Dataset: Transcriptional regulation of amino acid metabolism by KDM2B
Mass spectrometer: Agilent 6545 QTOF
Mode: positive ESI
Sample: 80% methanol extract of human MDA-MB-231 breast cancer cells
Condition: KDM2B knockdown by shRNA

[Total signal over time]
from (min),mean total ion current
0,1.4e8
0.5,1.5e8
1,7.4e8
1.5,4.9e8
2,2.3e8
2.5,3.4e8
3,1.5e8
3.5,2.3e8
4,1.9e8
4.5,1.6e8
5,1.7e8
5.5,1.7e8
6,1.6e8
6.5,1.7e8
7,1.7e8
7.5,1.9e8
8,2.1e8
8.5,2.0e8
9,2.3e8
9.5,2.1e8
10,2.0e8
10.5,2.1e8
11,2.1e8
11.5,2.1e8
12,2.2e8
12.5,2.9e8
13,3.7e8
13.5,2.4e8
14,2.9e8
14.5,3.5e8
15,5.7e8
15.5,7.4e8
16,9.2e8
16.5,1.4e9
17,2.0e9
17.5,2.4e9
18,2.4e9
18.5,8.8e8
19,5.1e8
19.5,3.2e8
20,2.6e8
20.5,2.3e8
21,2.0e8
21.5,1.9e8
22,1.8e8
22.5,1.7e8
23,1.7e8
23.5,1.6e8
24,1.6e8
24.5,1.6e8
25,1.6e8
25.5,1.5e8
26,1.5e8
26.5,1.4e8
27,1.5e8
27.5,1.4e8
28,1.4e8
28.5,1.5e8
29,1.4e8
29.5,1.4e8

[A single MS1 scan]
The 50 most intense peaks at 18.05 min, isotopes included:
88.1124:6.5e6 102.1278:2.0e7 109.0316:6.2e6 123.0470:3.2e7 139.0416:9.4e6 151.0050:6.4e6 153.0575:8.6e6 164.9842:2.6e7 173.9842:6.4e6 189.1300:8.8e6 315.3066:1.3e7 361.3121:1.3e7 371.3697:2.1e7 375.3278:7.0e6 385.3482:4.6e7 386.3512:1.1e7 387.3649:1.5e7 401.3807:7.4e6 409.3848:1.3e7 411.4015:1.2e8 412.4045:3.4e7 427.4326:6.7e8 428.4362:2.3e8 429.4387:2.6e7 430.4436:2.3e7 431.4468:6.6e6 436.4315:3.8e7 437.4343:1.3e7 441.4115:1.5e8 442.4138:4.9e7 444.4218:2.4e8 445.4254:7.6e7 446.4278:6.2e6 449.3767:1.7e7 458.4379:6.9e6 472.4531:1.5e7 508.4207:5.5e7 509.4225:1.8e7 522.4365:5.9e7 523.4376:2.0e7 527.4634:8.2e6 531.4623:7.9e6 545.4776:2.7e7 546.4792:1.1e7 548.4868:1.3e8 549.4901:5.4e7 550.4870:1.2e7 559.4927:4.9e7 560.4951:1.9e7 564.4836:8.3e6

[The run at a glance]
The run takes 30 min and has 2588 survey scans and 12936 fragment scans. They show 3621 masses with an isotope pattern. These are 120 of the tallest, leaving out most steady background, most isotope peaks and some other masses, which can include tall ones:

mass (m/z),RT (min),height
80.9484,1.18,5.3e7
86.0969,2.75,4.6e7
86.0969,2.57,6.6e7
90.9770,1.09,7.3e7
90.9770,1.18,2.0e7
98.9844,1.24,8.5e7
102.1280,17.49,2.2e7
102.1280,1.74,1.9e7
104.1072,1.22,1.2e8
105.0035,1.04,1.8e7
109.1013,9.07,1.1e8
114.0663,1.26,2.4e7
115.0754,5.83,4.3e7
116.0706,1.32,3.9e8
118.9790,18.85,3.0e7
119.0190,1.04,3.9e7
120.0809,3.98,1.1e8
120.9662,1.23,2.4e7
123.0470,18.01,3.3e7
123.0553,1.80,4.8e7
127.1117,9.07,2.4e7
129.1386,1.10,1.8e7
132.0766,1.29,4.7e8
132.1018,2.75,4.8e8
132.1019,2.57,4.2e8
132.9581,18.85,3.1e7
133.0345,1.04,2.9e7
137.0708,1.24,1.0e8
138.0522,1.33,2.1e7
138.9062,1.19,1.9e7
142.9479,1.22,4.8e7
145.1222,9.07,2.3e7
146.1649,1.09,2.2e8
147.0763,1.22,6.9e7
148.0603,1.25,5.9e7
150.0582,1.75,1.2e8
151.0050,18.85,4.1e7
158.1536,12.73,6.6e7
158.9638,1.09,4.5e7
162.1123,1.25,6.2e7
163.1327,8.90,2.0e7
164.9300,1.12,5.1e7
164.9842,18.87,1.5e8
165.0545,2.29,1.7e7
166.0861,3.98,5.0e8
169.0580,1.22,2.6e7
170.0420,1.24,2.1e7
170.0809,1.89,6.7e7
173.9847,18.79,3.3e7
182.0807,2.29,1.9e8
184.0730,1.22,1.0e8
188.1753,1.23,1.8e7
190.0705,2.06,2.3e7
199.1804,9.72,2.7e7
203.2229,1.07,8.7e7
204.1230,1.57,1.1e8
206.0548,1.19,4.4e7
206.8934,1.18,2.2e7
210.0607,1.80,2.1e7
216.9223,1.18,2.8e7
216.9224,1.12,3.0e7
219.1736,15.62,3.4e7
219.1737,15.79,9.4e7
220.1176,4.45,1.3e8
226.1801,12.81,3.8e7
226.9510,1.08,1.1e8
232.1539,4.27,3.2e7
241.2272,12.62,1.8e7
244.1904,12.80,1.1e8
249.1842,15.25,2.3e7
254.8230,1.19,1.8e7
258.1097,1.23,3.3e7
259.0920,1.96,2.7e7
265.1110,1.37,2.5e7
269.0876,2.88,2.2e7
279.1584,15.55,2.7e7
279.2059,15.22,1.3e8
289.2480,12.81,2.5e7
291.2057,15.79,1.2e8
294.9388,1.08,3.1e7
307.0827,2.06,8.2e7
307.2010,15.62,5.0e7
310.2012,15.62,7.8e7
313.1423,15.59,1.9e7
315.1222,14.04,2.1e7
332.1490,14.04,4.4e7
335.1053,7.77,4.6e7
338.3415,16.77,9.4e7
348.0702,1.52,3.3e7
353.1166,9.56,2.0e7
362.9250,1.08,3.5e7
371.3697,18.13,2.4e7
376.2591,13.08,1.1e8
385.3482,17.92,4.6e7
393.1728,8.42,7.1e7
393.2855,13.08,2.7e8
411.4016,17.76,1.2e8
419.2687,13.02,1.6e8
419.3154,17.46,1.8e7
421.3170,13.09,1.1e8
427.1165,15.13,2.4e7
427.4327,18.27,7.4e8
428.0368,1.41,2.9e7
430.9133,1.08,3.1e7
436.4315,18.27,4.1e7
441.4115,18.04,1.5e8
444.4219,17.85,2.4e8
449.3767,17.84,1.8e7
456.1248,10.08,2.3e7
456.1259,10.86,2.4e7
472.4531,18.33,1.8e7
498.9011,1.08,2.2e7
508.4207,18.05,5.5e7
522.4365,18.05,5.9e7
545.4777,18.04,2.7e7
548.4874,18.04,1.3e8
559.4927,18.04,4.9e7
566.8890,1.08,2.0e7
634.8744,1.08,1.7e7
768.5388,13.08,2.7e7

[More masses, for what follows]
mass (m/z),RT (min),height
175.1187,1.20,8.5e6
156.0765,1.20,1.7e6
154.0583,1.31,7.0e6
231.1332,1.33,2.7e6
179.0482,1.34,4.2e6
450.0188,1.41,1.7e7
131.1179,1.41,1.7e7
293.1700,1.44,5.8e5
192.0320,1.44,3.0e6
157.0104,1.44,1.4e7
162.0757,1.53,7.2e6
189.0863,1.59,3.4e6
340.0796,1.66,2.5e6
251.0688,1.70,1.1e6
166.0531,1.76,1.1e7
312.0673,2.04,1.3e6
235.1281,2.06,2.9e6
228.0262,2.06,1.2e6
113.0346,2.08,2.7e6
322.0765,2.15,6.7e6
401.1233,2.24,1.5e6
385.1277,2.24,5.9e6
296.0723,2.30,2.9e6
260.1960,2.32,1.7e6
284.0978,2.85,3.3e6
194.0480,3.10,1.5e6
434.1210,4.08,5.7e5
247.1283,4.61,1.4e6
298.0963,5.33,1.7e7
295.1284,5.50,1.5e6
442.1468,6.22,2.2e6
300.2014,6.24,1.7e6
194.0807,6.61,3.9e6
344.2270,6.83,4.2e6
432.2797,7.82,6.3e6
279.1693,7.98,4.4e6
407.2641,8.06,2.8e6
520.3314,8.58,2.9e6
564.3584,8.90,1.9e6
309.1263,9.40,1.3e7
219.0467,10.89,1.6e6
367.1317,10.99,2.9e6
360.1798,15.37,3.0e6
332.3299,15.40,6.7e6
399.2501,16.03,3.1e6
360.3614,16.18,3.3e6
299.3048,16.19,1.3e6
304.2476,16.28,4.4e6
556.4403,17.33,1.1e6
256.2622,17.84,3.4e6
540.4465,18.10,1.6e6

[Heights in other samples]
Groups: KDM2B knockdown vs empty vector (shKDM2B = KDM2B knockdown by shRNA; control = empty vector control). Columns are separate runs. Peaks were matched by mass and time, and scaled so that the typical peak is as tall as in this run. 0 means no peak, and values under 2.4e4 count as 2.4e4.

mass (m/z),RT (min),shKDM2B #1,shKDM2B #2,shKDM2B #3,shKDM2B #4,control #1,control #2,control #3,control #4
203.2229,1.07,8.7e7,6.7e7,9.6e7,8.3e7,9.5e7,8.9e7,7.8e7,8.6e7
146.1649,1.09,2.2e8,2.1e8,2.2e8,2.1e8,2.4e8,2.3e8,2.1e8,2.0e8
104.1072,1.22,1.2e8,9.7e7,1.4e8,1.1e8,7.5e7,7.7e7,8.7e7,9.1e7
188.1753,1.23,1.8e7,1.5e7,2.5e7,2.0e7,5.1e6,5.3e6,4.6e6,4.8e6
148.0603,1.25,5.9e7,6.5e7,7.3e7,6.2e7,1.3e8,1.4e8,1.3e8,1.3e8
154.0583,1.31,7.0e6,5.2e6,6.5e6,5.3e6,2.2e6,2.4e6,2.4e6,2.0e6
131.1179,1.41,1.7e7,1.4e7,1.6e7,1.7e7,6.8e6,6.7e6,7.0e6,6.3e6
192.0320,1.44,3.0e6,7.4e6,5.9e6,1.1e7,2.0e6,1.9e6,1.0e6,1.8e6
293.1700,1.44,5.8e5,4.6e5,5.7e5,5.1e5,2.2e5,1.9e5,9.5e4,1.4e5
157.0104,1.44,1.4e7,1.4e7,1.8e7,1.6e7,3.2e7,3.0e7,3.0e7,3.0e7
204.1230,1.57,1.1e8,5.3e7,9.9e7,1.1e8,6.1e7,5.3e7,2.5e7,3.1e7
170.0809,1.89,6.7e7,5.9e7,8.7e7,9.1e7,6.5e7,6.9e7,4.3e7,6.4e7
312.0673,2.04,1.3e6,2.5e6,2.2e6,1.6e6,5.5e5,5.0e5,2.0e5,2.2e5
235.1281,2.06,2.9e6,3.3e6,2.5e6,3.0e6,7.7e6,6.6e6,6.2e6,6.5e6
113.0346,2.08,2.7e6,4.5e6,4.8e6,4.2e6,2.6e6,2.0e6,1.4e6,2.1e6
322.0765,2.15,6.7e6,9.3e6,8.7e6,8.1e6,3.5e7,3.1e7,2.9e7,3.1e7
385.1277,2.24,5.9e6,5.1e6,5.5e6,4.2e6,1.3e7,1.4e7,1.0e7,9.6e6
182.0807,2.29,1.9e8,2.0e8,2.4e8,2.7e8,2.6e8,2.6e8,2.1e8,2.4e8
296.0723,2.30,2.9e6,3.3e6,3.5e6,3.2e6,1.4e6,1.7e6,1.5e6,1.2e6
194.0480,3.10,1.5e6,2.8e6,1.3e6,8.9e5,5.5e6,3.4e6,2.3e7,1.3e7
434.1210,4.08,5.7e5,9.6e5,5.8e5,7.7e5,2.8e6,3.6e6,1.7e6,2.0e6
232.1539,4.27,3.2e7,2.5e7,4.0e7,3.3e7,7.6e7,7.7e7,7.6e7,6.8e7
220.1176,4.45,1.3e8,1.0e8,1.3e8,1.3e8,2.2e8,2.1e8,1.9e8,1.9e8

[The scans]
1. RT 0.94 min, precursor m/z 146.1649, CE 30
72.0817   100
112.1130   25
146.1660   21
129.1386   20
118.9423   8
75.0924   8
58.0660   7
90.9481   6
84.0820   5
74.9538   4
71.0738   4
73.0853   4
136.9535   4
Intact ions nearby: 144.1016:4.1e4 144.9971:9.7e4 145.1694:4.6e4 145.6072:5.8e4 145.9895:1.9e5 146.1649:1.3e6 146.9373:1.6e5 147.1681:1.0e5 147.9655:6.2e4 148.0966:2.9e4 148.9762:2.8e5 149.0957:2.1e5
[M+H]+, C7H19N3, NCCCCNCCCN, spermidine [level 2].
Peak assignments:
  58.0660 C3H8N+ loss of C4H12N2
  72.0817 C4H10N+ (*CCCCN)
  75.0924 C3H11N2+ loss of C4H9N
  129.1386 C7H17N2+ loss of NH3
  146.1660 C7H20N3+ precursor

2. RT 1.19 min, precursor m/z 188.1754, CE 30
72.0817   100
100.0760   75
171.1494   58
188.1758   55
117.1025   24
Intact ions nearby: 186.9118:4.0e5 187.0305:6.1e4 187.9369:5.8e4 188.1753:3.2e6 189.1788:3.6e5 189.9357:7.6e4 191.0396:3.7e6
Putatively N1-Acetylspermidine (C9H21N3O, [M+H]+): CC(=O)NCCCNCCCCN. Belongs to Carboximidic acids and derivatives.
Peak assignments:
  72.0817 C4H10N+ (*CCCCN)
  100.0760 C5H10NO+ (*CCCNC(C)=O)
  117.1025 C5H13N2O+ (*NCCCNC(C)=O)
  171.1494 C9H19N2O+ loss of NH3
  188.1758 C9H22N3O+ precursor

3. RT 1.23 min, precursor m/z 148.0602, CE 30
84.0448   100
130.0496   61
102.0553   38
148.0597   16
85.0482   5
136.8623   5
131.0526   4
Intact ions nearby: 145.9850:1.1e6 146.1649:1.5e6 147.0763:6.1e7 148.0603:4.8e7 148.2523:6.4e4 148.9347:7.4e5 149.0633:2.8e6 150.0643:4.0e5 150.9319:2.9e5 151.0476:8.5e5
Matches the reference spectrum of glutamic acid. Formula C5H9NO4, ion [M+H]+, structure NC(CCC(=O)O)C(=O)O. Class: Carboxylic acids and derivatives.
Peak assignments:
  84.0448 C4H6NO+ loss of CH2O2 + H2O
  102.0553 C4H8NO2+ loss of CH2O2
  130.0496 C5H8NO3+ loss of H2O
  148.0597 C5H10NO4+ precursor

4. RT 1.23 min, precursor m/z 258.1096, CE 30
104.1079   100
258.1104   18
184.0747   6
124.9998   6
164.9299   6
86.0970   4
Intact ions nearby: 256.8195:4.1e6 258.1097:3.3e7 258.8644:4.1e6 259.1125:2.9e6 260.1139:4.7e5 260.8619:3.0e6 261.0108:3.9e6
C8H20NO6P, seen as [M+H]+. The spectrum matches Glycero-3-phosphocholine, C[N+](C)(C)CCOP(=O)([O-])OCC(O)CO (MSI level 2). Stereochemistry is not determined.
Peak assignments:
  86.0970 C5H12N+
  104.1079 C5H14NO+
  124.9998 C2H6O4P+
  184.0747 C5H15NO4P+ loss of C3H6O2
  258.1104 C8H21NO6P+ precursor

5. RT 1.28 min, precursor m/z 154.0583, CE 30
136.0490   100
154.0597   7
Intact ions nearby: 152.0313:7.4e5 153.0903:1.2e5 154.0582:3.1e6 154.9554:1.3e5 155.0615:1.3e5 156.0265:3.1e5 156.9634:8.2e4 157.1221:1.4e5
Likely Creatine, CN(CC(=O)O)C(=N)N (C4H9N3O2, [M+Na]+). Class: Carboxylic acids and derivatives.
Peak assignments:
  136.0490 C4H7N3NaO+ loss of H2O
  154.0597 C4H9N3NaO2+ precursor
Ranked candidates for C4H9N3O2 [M+Na]+:
  Creatine, CN(CC(=O)O)C(=N)N 78%
  2-carbamimidamidopropanoic acid, CC(NC(=N)N)C(=O)O 5%
  something else 17%

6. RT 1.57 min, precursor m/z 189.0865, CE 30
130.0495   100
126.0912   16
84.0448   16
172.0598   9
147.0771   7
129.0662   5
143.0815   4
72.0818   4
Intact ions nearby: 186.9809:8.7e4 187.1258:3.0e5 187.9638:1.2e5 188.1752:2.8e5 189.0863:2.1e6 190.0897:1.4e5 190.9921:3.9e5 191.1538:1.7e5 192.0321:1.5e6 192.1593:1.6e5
C7H12N2O4, seen as [M+H]+. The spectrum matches Aceglutamide, CC(=O)NC(CCC(N)=O)C(=O)O (MSI level 2).
Peak assignments:
  84.0448 C4H6NO+
  129.0662 C5H9N2O2+ loss of C2H4O2
  130.0495 C5H8NO3+ loss of C2H5NO
  143.0815 C6H11N2O2+ loss of CH2O2
  147.0771 C5H11N2O3+ loss of C2H2O

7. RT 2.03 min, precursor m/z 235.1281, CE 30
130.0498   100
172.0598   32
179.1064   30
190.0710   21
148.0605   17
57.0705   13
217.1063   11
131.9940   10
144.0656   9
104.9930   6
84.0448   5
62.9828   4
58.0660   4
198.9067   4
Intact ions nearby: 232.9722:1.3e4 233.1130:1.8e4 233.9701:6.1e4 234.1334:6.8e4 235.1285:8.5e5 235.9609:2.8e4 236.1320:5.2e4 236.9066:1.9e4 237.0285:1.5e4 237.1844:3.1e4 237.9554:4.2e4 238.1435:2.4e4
Likely 2-(butanoylamino)pentanedioic acid, CCCC(=O)NC(CCC(=O)O)C(=O)O (C9H15NO5, [M+NH4]+).
Peak assignments:
  57.0705 C4H9+
  84.0448 C4H6NO+
  130.0498 C5H8NO3+
  144.0656 C6H10NO3+ (*C(NC(=O)CCC)C(=O)O)
  148.0605 C5H10NO4+ (*NC(CCC(=O)O)C(=O)O)
  190.0710 C7H12NO5+ loss of C2H7N
Ranked candidates for C9H15NO5 [M+NH4]+:
  2-(butanoylamino)pentanedioic acid, CCCC(=O)NC(CCC(=O)O)C(=O)O 79%
  something else 21%

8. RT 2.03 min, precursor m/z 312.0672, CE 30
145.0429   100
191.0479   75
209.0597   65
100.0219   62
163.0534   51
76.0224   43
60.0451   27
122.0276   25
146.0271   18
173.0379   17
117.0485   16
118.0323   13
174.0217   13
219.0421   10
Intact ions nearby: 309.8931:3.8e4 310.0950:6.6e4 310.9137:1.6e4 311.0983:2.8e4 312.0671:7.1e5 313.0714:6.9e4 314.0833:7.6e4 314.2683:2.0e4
Likely Cys-Ser-Cys, NC(CS)C(=O)NC(CO)C(=O)NC(CS)C(=O)O or a close isomer (C9H17N3O5S2, [M+H]+).
Peak assignments:
  60.0451 C2H6NO+
  76.0224 C2H6NS+
  100.0219 C4H6NS+
  117.0485 C4H9N2S+
  118.0323 C4H8NOS+
  122.0276 C3H8NO2S+
  145.0429 C5H9N2OS+
  146.0271 C5H8NO2S+
  163.0534 C5H11N2O2S+
  173.0379 C6H9N2O2S+
  174.0217 C6H8NO3S+
  209.0597 C6H13N2O4S+

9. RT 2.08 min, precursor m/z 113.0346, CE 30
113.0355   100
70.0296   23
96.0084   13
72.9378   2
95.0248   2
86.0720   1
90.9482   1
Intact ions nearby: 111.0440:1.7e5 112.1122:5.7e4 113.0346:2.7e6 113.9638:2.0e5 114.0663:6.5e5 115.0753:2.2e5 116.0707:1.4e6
Uracil, C4H4N2O2, [M+H]+, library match (level 2). SMILES O=c1cc[nH]c(=O)[nH]1. Class: Organoheterocyclic compounds > Diazines.
Peak assignments:
  70.0296 C3H4NO+ loss of HNCO
  95.0248 C4H3N2O+ loss of H2O
  96.0084 C4H2NO2+ loss of NH3
  113.0355 C4H5N2O2+ precursor

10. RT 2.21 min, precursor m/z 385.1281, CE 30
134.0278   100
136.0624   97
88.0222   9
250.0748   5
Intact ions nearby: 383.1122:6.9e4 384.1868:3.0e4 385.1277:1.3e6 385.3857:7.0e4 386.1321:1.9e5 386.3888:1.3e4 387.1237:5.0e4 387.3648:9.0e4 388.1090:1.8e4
[M+H]+ of S-adenosylhomocysteine (C14H20N6O5S); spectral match. Nc1ncnc2c1ncn2C1OC(CSCCC(N)C(=O)O)C(O)C1O Regioisomers cannot be ruled out by MS2.
Peak assignments:
  88.0222 C3H6NS+
  134.0278 C4H8NO2S+ (*SCCC(N)C(=O)O)
  136.0624 C5H6N5+ protonated adenine
  250.0748 C9H16NO5S+ (*C1OC(CSCCC(N)C(=O)O)C(O)C1O)

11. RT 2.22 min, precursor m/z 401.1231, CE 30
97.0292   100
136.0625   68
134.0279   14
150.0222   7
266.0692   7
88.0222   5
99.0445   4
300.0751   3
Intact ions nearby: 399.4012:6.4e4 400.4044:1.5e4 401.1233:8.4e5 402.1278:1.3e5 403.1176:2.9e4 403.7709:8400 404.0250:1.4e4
[M+H]+ of C14H20N6O6S; best candidate, uncertain: Nc1ncnc2c1ncn2C1OC(CS(=O)CCC(N)C(=O)O)C(O)C1O. Class: 5'-deoxyribonucleosides.
Peak assignments:
  88.0222 C3H6NS+
  97.0292 C5H5O2+
  134.0279 C4H8NO2S+
  136.0625 C5H6N5+
  150.0222 C4H8NO3S+
Ranked candidates for C14H20N6O6S [M+H]+:
  Nc1ncnc2c1ncn2C1OC(CS(=O)CCC(N)C(=O)O)C(O)C1O 64%
  something else 36%

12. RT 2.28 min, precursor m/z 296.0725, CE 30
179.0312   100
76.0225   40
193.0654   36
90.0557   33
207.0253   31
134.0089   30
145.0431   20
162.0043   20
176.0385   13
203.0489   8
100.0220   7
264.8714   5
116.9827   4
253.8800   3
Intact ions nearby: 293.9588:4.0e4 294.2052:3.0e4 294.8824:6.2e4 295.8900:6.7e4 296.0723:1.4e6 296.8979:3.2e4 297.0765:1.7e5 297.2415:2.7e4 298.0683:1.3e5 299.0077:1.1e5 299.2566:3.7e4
[M+H]+ of C9H17N3O4S2; a weak lead is Cys-Cys-Ala, CC(NC(=O)C(CS)NC(=O)C(N)CS)C(=O)O or something close to it. Class: Carboxylic acids and derivatives.
Peak assignments:
  76.0225 C2H6NS+
  90.0557 C3H8NO2+
  100.0220 C4H6NS+
  116.9827 C4H5S2+
  134.0089 C4H8NS2+
  145.0431 C5H9N2OS+
  162.0043 C5H8NOS2+
  176.0385 C6H10NO3S+
  179.0312 C5H11N2OS2+
  193.0654 C6H13N2O3S+
  203.0489 C7H11N2O3S+ loss of C2H7NOS

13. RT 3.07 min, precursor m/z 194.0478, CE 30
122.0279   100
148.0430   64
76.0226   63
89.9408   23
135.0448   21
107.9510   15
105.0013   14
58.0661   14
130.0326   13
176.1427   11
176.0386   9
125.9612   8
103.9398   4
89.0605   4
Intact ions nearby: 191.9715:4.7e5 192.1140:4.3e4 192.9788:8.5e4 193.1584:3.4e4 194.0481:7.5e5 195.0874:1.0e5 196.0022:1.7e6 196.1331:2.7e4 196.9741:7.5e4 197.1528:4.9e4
Ion C6H12NO4S+, likely [M+H]+ of C6H11NO4S; structure open.
Peak assignments:
  58.0661 C3H8N+
  76.0226 C2H6NS+
  89.0605 C4H9O2+
  105.0013 C3H5O2S+ loss of C3H7NO2
  122.0279 C3H8NO2S+ loss of C3H4O2
  130.0326 C5H8NOS+ loss of CH2O2 + H2O
  148.0430 C5H10NO2S+ loss of CH2O2
  176.0386 C6H10NO3S+ loss of H2O
Ranked candidates for C6H11NO4S [M+H]+:
  Lactoylcysteine, CC(O)C(=O)NC(CS)C(=O)O 44%
  O=C(CCO)NC(CS)C(=O)O 7%
  something else 49%

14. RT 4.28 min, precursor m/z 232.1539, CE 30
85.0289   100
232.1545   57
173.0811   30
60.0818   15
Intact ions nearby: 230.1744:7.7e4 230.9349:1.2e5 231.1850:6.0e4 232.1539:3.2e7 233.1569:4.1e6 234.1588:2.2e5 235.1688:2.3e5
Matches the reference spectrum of CAR 4:0: C11H21NO4, ion [M+H]+. Branching and the place of the chain on the backbone are not determined.
Peak assignments:
  60.0818 C3H10N+
  85.0289 C4H5O2+
  173.0811 C8H13O4+ loss of C3H9N
  232.1545 C11H22NO4+ precursor

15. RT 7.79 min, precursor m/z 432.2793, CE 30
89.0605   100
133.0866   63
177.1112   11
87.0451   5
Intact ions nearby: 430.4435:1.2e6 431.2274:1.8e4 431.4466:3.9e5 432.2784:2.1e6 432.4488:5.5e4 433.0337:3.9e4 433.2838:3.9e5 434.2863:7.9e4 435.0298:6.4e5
Likely Nonaethylene glycol, OCCOCCOCCOCCOCCOCCOCCOCCOCCO (C18H38O10, [M+NH4]+). Class: Organooxygen compounds.
Peak assignments:
  87.0451 C4H7O2+
  89.0605 C4H9O2+ (*CCOCCO)
  133.0866 C6H13O3+ (*CCOCCOCCO)
Ranked candidates for C18H38O10 [M+NH4]+:
  Nonaethylene glycol, OCCOCCOCCOCCOCCOCCOCCOCCOCCO 87%
  something else 13%

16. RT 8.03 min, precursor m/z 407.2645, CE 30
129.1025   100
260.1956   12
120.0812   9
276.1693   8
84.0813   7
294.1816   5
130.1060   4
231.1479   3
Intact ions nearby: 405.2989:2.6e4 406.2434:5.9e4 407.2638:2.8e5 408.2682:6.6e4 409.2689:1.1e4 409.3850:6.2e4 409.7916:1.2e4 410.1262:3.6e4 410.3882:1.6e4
[M+H]+ of C21H34N4O4; a weak lead is Lys-Phe-Leu, CC(C)CC(NC(=O)C(Cc1ccccc1)NC(=O)C(N)CCCCN)C(=O)O or something close to it. Class: Polypeptides.
Peak assignments:
  84.0813 C5H10N+
  120.0812 C8H10N+
  129.1025 C6H13N2O+
  294.1816 C15H24N3O3+
Ranked candidates for C21H34N4O4 [M+H]+:
  Lys-Phe-Leu, CC(C)CC(NC(=O)C(Cc1ccccc1)NC(=O)C(N)CCCCN)C(=O)O 8%
  Lys-Phe-Ile, CCC(C)C(NC(=O)C(Cc1ccccc1)NC(=O)C(N)CCCCN)C(=O)O 5%
  something else 87%

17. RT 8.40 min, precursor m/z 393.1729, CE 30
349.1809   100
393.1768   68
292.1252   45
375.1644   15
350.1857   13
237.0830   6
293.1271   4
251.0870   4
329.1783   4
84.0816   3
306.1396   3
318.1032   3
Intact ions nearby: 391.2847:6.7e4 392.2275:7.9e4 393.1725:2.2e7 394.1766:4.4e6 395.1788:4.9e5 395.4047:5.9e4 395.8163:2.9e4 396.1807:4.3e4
Sparfloxacin, C19H22F2N4O3, [M+H]+, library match (level 2). SMILES CC1CN(c2c(F)c(N)c3c(=O)c(C(=O)O)cn(C4CC4)c3c2F)CC(C)N1. Belongs to Quinolines and derivatives.
Peak assignments:
  84.0816 C5H10N+
  251.0870 C17H12FO+
  292.1252 C18H15FN3+
  375.1644 C19H21F2N4O2+ loss of H2O
  393.1768 C19H23F2N4O3+ precursor

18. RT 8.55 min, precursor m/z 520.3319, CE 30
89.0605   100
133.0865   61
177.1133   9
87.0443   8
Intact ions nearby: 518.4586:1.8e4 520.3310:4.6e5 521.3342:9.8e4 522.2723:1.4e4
Putatively undecaethylene glycol (C22H46O12, [M+NH4]+): OCCOCCOCCOCCOCCOCCOCCOCCOCCOCCOCCO.
Peak assignments:
  87.0443 C4H7O2+
  89.0605 C4H9O2+ (*CCOCCO)
  133.0865 C6H13O3+ (*CCOCCOCCO)
  177.1133 C8H17O4+ (*CCOCCOCCOCCO)

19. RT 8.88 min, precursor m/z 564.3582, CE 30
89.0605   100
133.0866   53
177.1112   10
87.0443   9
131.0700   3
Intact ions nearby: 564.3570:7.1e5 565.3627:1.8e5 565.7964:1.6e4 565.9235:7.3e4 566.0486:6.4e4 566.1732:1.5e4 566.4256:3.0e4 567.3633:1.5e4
Formula C24H50O13, ion [M+NH4]+. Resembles dodecaethylene glycol (OCCOCCOCCOCCOCCOCCOCCOCCOCCOCCOCCOCCO) but not peak for peak; possibly an isomer. Compound class: Organic oxygen compounds / Organooxygen compounds.
Peak assignments:
  87.0443 C4H7O2+
  89.0605 C4H9O2+
  131.0700 C6H11O3+
  133.0866 C6H13O3+

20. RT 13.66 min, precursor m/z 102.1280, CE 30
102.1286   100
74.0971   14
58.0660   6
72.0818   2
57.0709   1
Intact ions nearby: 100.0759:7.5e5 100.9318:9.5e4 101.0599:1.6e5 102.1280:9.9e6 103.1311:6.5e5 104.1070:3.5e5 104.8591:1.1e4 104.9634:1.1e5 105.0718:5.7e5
Likely Triethylamine, CCN(CC)CC (C6H15N, [M+H]+). Class: Organonitrogen compounds.
Peak assignments:
  57.0709 C4H9+ loss of C2H7N
  58.0660 C3H8N+ loss of C3H8
  72.0818 C4H10N+ loss of C2H6
  74.0971 C4H12N+ loss of C2H4
  102.1286 C6H16N+ precursor
Ranked candidates for C6H15N [M+H]+:
  Triethylamine, CCN(CC)CC 78%
  something else 22%

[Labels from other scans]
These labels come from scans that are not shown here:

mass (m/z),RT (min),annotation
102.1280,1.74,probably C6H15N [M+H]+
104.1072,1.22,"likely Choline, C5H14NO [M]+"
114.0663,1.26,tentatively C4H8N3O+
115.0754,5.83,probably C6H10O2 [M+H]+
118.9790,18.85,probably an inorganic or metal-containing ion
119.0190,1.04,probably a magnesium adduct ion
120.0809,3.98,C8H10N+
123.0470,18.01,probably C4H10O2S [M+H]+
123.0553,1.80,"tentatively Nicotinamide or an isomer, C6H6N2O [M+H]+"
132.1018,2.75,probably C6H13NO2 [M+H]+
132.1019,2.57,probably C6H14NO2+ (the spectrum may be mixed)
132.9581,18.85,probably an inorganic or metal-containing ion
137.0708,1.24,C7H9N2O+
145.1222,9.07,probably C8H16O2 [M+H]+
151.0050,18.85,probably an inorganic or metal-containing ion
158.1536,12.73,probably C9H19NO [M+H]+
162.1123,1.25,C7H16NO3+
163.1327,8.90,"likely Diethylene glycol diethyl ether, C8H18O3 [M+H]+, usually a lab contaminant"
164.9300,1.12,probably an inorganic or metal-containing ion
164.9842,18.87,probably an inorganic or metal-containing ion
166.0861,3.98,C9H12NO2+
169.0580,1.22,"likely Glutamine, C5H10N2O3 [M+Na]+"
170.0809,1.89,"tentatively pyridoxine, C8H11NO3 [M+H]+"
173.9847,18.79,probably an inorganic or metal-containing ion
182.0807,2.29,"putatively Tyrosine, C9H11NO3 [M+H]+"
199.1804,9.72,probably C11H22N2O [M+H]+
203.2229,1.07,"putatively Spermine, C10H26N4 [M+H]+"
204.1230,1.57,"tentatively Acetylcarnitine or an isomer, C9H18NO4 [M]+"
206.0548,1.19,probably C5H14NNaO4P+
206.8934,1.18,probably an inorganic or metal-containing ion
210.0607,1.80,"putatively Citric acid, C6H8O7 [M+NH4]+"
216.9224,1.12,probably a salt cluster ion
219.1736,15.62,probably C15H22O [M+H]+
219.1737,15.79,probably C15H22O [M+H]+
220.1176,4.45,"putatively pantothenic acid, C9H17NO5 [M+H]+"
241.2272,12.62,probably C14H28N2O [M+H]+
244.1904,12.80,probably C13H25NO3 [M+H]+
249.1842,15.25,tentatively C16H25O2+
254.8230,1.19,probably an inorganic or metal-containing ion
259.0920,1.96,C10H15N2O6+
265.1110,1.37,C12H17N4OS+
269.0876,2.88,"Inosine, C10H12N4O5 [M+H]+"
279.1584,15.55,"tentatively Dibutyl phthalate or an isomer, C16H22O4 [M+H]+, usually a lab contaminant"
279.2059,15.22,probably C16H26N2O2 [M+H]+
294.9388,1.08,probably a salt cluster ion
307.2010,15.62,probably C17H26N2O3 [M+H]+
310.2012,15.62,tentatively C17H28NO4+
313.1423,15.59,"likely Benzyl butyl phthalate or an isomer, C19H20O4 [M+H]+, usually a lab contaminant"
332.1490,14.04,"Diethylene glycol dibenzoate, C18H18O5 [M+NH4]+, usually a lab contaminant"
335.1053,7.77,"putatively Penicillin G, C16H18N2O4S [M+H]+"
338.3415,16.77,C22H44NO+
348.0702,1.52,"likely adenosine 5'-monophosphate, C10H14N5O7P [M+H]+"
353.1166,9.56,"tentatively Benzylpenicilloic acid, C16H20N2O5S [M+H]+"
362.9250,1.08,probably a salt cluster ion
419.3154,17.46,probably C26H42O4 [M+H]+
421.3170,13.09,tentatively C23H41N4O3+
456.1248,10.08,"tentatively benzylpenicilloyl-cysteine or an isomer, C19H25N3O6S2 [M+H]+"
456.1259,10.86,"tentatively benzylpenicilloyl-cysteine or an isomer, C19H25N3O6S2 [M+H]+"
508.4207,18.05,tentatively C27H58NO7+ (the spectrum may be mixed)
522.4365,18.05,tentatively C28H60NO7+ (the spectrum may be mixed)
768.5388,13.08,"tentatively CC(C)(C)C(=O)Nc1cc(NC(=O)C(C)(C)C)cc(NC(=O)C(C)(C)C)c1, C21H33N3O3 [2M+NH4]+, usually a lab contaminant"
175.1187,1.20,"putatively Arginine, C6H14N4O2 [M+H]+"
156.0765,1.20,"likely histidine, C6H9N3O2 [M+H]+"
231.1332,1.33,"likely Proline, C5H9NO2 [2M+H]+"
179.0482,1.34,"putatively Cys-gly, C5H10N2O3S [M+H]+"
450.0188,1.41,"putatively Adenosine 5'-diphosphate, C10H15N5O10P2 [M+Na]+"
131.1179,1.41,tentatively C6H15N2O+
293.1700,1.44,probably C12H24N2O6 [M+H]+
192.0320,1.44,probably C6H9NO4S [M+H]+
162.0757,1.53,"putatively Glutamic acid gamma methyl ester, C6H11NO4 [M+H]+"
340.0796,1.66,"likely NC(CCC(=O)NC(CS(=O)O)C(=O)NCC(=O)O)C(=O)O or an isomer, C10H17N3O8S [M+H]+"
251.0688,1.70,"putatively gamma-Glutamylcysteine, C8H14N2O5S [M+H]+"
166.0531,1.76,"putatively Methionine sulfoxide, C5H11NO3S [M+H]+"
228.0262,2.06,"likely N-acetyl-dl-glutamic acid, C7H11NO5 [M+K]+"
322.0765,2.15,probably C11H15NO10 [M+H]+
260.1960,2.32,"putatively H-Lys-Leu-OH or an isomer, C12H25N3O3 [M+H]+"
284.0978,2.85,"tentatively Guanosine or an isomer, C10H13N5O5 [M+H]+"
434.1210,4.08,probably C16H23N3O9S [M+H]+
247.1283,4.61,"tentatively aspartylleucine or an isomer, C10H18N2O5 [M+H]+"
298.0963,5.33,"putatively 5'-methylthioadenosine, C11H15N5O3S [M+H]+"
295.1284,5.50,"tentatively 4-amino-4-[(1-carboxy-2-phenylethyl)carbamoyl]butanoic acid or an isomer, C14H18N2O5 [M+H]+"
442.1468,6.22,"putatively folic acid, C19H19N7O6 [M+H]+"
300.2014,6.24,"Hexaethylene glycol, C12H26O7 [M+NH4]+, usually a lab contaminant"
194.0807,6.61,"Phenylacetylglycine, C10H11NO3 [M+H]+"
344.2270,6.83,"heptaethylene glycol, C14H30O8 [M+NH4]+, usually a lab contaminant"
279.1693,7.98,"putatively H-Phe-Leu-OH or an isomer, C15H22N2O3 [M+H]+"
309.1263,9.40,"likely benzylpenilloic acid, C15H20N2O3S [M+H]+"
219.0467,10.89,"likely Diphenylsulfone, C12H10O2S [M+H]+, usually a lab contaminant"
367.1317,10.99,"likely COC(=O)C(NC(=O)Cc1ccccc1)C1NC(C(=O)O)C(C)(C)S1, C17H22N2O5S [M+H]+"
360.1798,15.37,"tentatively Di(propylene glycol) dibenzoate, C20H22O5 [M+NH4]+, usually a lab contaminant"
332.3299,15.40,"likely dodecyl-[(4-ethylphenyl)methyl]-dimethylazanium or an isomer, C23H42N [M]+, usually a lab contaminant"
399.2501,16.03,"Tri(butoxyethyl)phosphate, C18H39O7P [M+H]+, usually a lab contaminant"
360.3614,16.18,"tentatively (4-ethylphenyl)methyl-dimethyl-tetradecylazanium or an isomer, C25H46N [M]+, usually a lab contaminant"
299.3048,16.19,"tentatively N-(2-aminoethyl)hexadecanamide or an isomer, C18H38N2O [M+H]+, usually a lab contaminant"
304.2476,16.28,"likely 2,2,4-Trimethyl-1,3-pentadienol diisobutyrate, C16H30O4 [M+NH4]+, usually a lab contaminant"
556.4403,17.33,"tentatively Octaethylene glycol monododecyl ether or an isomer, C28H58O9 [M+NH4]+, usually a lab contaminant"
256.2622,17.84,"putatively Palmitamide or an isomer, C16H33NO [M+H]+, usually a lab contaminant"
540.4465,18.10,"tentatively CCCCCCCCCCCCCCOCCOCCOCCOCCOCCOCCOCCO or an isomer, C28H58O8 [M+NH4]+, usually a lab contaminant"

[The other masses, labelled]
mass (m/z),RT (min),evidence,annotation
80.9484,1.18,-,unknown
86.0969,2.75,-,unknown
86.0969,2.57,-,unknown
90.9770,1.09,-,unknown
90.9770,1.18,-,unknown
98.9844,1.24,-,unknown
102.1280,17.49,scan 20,"likely Triethylamine, C6H15N [M+H]+, usually a lab contaminant"
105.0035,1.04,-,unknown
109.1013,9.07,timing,probably [M+H-2H2O]+ of the molecule that gives 145.1222 (C8H16O2)
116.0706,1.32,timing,probably [M+H]+ of the molecule that gives 231.1332 (likely Proline)
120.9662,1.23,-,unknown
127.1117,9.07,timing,probably [M+H-H2O]+ of the molecule that gives 145.1222 (C8H16O2)
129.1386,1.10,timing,probably [M+H-NH3]+ of the molecule that gives 146.1649 (putatively spermidine)
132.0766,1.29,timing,probably [M+H]+ of the molecule that gives 154.0583 (likely Creatine)
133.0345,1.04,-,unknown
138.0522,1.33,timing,probably [M+Na]+ of the molecule that gives 231.1332 (likely Proline)
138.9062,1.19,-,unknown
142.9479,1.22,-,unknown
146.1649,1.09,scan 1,"putatively spermidine, C7H19N3 [M+H]+"
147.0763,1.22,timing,probably [M+H]+ of the molecule that gives 169.0580 (likely Glutamine)
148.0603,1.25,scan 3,"putatively glutamic acid, C5H9NO4 [M+H]+"
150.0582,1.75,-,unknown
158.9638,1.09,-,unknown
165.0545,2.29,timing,probably [M+H-NH3]+ of the molecule that gives 182.0807 (putatively Tyrosine)
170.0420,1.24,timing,probably [M+Na]+ of the molecule that gives 148.0603 (putatively glutamic acid)
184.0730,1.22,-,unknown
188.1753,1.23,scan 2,"putatively N1-Acetylspermidine, C9H21N3O [M+H]+"
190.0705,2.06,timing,probably [M+H]+ of the molecule that gives 228.0262 (likely N-acetyl-dl-glutamic acid)
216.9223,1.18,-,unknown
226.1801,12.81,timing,probably [M+H-H2O]+ of the molecule that gives 244.1904 (C13H25NO3)
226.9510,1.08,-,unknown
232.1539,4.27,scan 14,"putatively CAR 4:0, C11H21NO4 [M+H]+"
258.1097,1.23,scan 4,"putatively Glycero-3-phosphocholine, C8H20NO6P [M+H]+"
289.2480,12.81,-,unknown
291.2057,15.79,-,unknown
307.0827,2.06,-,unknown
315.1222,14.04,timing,"probably [M+H]+ of the molecule that gives 332.1490 (Diethylene glycol dibenzoate), usually a lab contaminant"
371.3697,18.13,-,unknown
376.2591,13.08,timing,"probably [M+H]+ of the molecule that gives 768.5388 (C21H33N3O3), usually a lab contaminant"
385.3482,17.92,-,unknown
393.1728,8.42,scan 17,"putatively Sparfloxacin, C19H22F2N4O3 [M+H]+"
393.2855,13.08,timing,"probably [M+NH4]+ of the molecule that gives 768.5388 (C21H33N3O3), usually a lab contaminant"
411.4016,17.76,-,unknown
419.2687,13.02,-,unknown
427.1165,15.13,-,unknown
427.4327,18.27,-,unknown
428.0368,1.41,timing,probably [M+H]+ of the molecule that gives 450.0188 (putatively Adenosine 5'-diphosphate)
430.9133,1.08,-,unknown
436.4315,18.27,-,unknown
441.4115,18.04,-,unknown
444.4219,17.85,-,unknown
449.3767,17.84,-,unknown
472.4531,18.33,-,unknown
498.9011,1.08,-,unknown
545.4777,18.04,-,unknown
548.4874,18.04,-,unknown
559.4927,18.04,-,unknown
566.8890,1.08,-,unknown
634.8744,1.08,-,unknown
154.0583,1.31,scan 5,"likely Creatine, C4H9N3O2 [M+Na]+"
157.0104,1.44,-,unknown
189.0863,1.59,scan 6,"putatively Aceglutamide, C7H12N2O4 [M+H]+"
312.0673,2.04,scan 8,"likely Cys-Ser-Cys or an isomer, C9H17N3O5S2 [M+H]+"
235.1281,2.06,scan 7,"likely 2-(butanoylamino)pentanedioic acid, C9H15NO5 [M+NH4]+"
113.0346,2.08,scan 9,"putatively Uracil, C4H4N2O2 [M+H]+"
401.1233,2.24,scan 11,"tentatively Nc1ncnc2c1ncn2C1OC(CS(=O)CCC(N)C(=O)O)C(O)C1O, C14H20N6O6S [M+H]+"
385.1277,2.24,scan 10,"putatively S-adenosylhomocysteine, C14H20N6O5S [M+H]+"
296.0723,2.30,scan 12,"tentatively Cys-Cys-Ala or an isomer, C9H17N3O4S2 [M+H]+"
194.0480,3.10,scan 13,probably C6H11NO4S [M+H]+
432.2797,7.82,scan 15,"likely Nonaethylene glycol, C18H38O10 [M+NH4]+, usually a lab contaminant"
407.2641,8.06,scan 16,"tentatively Lys-Phe-Leu or an isomer, C21H34N4O4 [M+H]+"
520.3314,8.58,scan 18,"putatively undecaethylene glycol, C22H46O12 [M+NH4]+, usually a lab contaminant"
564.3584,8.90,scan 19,"tentatively dodecaethylene glycol or an isomer, C24H50O13 [M+NH4]+, usually a lab contaminant"

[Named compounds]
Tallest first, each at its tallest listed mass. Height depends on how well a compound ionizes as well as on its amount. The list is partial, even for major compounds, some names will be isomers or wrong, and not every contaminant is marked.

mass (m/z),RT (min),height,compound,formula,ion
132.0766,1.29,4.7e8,likely Creatine,C4H9N3O2,probably [M+H]+
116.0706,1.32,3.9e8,likely Proline,C5H9NO2,probably [M+H]+
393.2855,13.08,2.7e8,"tentatively CC(C)(C)C(=O)Nc1cc(NC(=O)C(C)(C)C)cc(NC(=O)C(C)(C)C)c1, usually a lab contaminant",C21H33N3O3,probably [M+NH4]+
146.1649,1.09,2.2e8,putatively spermidine,C7H19N3,[M+H]+
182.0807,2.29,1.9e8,putatively Tyrosine,C9H11NO3,[M+H]+
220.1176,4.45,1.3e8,putatively pantothenic acid,C9H17NO5,[M+H]+
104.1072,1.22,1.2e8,likely Choline,C5H14NO,[M]+
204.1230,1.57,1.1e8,tentatively Acetylcarnitine or an isomer,C9H18NO4,[M]+
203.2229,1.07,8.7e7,putatively Spermine,C10H26N4,[M+H]+
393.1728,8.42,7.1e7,putatively Sparfloxacin,C19H22F2N4O3,[M+H]+
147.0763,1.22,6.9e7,likely Glutamine,C5H10N2O3,probably [M+H]+
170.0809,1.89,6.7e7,tentatively pyridoxine,C8H11NO3,[M+H]+
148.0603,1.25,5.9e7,putatively glutamic acid,C5H9NO4,[M+H]+
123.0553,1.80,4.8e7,tentatively Nicotinamide or an isomer,C6H6N2O,[M+H]+
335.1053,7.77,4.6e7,putatively Penicillin G,C16H18N2O4S,[M+H]+
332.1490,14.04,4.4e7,"Diethylene glycol dibenzoate, usually a lab contaminant",C18H18O5,[M+NH4]+
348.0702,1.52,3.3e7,likely adenosine 5'-monophosphate,C10H14N5O7P,[M+H]+
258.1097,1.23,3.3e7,putatively Glycero-3-phosphocholine,C8H20NO6P,[M+H]+
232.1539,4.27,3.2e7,putatively CAR 4:0,C11H21NO4,[M+H]+
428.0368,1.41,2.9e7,putatively Adenosine 5'-diphosphate,C10H15N5O10P2,probably [M+H]+
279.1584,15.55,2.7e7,"tentatively Dibutyl phthalate or an isomer, usually a lab contaminant",C16H22O4,[M+H]+
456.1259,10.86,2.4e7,tentatively benzylpenicilloyl-cysteine or an isomer,C19H25N3O6S2,[M+H]+
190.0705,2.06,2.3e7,likely N-acetyl-dl-glutamic acid,C7H11NO5,probably [M+H]+
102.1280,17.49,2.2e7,"likely Triethylamine, usually a lab contaminant",C6H15N,[M+H]+
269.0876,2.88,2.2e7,Inosine,C10H12N4O5,[M+H]+
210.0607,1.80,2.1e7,putatively Citric acid,C6H8O7,[M+NH4]+
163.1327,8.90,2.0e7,"likely Diethylene glycol diethyl ether, usually a lab contaminant",C8H18O3,[M+H]+
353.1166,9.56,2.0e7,tentatively Benzylpenicilloic acid,C16H20N2O5S,[M+H]+
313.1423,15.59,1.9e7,"likely Benzyl butyl phthalate or an isomer, usually a lab contaminant",C19H20O4,[M+H]+
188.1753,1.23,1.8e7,putatively N1-Acetylspermidine,C9H21N3O,[M+H]+
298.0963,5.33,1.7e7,putatively 5'-methylthioadenosine,C11H15N5O3S,[M+H]+
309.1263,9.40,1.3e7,likely benzylpenilloic acid,C15H20N2O3S,[M+H]+
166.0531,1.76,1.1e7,putatively Methionine sulfoxide,C5H11NO3S,[M+H]+
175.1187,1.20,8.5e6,putatively Arginine,C6H14N4O2,[M+H]+
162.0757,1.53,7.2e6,putatively Glutamic acid gamma methyl ester,C6H11NO4,[M+H]+
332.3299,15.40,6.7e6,"likely dodecyl-[(4-ethylphenyl)methyl]-dimethylazanium or an isomer, usually a lab contaminant",C23H42N,[M]+
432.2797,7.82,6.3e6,"likely Nonaethylene glycol, usually a lab contaminant",C18H38O10,[M+NH4]+
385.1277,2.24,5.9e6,putatively S-adenosylhomocysteine,C14H20N6O5S,[M+H]+
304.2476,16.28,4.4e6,"likely 2,2,4-Trimethyl-1,3-pentadienol diisobutyrate, usually a lab contaminant",C16H30O4,[M+NH4]+
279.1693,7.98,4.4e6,putatively H-Phe-Leu-OH or an isomer,C15H22N2O3,[M+H]+
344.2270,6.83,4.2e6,"heptaethylene glycol, usually a lab contaminant",C14H30O8,[M+NH4]+
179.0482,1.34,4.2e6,putatively Cys-gly,C5H10N2O3S,[M+H]+
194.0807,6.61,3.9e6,Phenylacetylglycine,C10H11NO3,[M+H]+
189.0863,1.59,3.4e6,putatively Aceglutamide,C7H12N2O4,[M+H]+
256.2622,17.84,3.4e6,"putatively Palmitamide or an isomer, usually a lab contaminant",C16H33NO,[M+H]+
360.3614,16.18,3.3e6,"tentatively (4-ethylphenyl)methyl-dimethyl-tetradecylazanium or an isomer, usually a lab contaminant",C25H46N,[M]+
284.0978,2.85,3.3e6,tentatively Guanosine or an isomer,C10H13N5O5,[M+H]+
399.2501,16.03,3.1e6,"Tri(butoxyethyl)phosphate, usually a lab contaminant",C18H39O7P,[M+H]+
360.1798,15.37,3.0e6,"tentatively Di(propylene glycol) dibenzoate, usually a lab contaminant",C20H22O5,[M+NH4]+
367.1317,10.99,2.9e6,likely COC(=O)C(NC(=O)Cc1ccccc1)C1NC(C(=O)O)C(C)(C)S1,C17H22N2O5S,[M+H]+
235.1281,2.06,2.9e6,likely 2-(butanoylamino)pentanedioic acid,C9H15NO5,[M+NH4]+
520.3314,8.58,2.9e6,"putatively undecaethylene glycol, usually a lab contaminant",C22H46O12,[M+NH4]+
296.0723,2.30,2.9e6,tentatively Cys-Cys-Ala or an isomer,C9H17N3O4S2,[M+H]+
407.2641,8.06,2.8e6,tentatively Lys-Phe-Leu or an isomer,C21H34N4O4,[M+H]+
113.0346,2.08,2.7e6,putatively Uracil,C4H4N2O2,[M+H]+
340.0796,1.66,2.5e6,likely NC(CCC(=O)NC(CS(=O)O)C(=O)NCC(=O)O)C(=O)O or an isomer,C10H17N3O8S,[M+H]+
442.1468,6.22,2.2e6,putatively folic acid,C19H19N7O6,[M+H]+
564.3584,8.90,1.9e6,"tentatively dodecaethylene glycol or an isomer, usually a lab contaminant",C24H50O13,[M+NH4]+
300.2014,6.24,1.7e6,"Hexaethylene glycol, usually a lab contaminant",C12H26O7,[M+NH4]+
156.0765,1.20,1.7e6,likely histidine,C6H9N3O2,[M+H]+
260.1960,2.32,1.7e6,putatively H-Lys-Leu-OH or an isomer,C12H25N3O3,[M+H]+
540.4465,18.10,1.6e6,"tentatively CCCCCCCCCCCCCCOCCOCCOCCOCCOCCOCCOCCO or an isomer, usually a lab contaminant",C28H58O8,[M+NH4]+
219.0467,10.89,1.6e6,"likely Diphenylsulfone, usually a lab contaminant",C12H10O2S,[M+H]+
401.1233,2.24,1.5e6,tentatively Nc1ncnc2c1ncn2C1OC(CS(=O)CCC(N)C(=O)O)C(O)C1O,C14H20N6O6S,[M+H]+
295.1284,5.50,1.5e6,tentatively 4-amino-4-[(1-carboxy-2-phenylethyl)carbamoyl]butanoic acid or an isomer,C14H18N2O5,[M+H]+
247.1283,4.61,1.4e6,tentatively aspartylleucine or an isomer,C10H18N2O5,[M+H]+
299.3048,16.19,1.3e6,"tentatively N-(2-aminoethyl)hexadecanamide or an isomer, usually a lab contaminant",C18H38N2O,[M+H]+
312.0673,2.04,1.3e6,likely Cys-Ser-Cys or an isomer,C9H17N3O5S2,[M+H]+
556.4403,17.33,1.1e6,"tentatively Octaethylene glycol monododecyl ether or an isomer, usually a lab contaminant",C28H58O9,[M+NH4]+
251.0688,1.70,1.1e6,putatively gamma-Glutamylcysteine,C8H14N2O5S,[M+H]+

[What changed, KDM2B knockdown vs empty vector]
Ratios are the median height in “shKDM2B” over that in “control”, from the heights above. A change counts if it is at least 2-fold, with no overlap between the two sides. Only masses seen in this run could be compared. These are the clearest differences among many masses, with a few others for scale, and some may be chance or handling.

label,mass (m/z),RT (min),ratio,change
"likely Cys-Ser-Cys or an isomer, C9H17N3O5S2 [M+H]+",312.0673,2.04,5.3,up in shKDM2B
"putatively N1-Acetylspermidine, C9H21N3O [M+H]+",188.1753,1.23,3.8,up in shKDM2B
probably C6H9NO4S [M+H]+,192.0320,1.44,3.6,up in shKDM2B
probably C12H24N2O6 [M+H]+,293.1700,1.44,3.3,up in shKDM2B
"likely Creatine, C4H9N3O2 [M+Na]+",154.0583,1.31,2.6,up in shKDM2B
"tentatively Acetylcarnitine or an isomer, C9H18NO4 [M]+",204.1230,1.57,2.5,no clear difference
tentatively C6H15N2O+,131.1179,1.41,2.4,up in shKDM2B
"tentatively Cys-Cys-Ala or an isomer, C9H17N3O4S2 [M+H]+",296.0723,2.30,2.2,up in shKDM2B
"putatively Uracil, C4H4N2O2 [M+H]+",113.0346,2.08,2.1,up in shKDM2B
"likely Choline, C5H14NO [M]+",104.1072,1.22,1.4,no clear difference
"tentatively pyridoxine, C8H11NO3 [M+H]+",170.0809,1.89,1.2,no clear difference
"putatively spermidine, C7H19N3 [M+H]+",146.1649,1.09,0.98,no clear difference
"putatively Spermine, C10H26N4 [M+H]+",203.2229,1.07,0.97,no clear difference
"putatively Tyrosine, C9H11NO3 [M+H]+",182.0807,2.29,0.88,no clear difference
"putatively pantothenic acid, C9H17NO5 [M+H]+",220.1176,4.45,0.65,no clear difference
unknown,157.0104,1.44,0.5,down in shKDM2B
"putatively glutamic acid, C5H9NO4 [M+H]+",148.0603,1.25,0.49,down in shKDM2B
"putatively S-adenosylhomocysteine, C14H20N6O5S [M+H]+",385.1277,2.24,0.46,down in shKDM2B
"likely 2-(butanoylamino)pentanedioic acid, C9H15NO5 [M+NH4]+",235.1281,2.06,0.45,down in shKDM2B
"putatively CAR 4:0, C11H21NO4 [M+H]+",232.1539,4.27,0.43,down in shKDM2B
probably C16H23N3O9S [M+H]+,434.1210,4.08,0.28,down in shKDM2B
probably C11H15NO10 [M+H]+,322.0765,2.15,0.27,down in shKDM2B
probably C6H11NO4S [M+H]+,194.0480,3.10,0.15,down in shKDM2B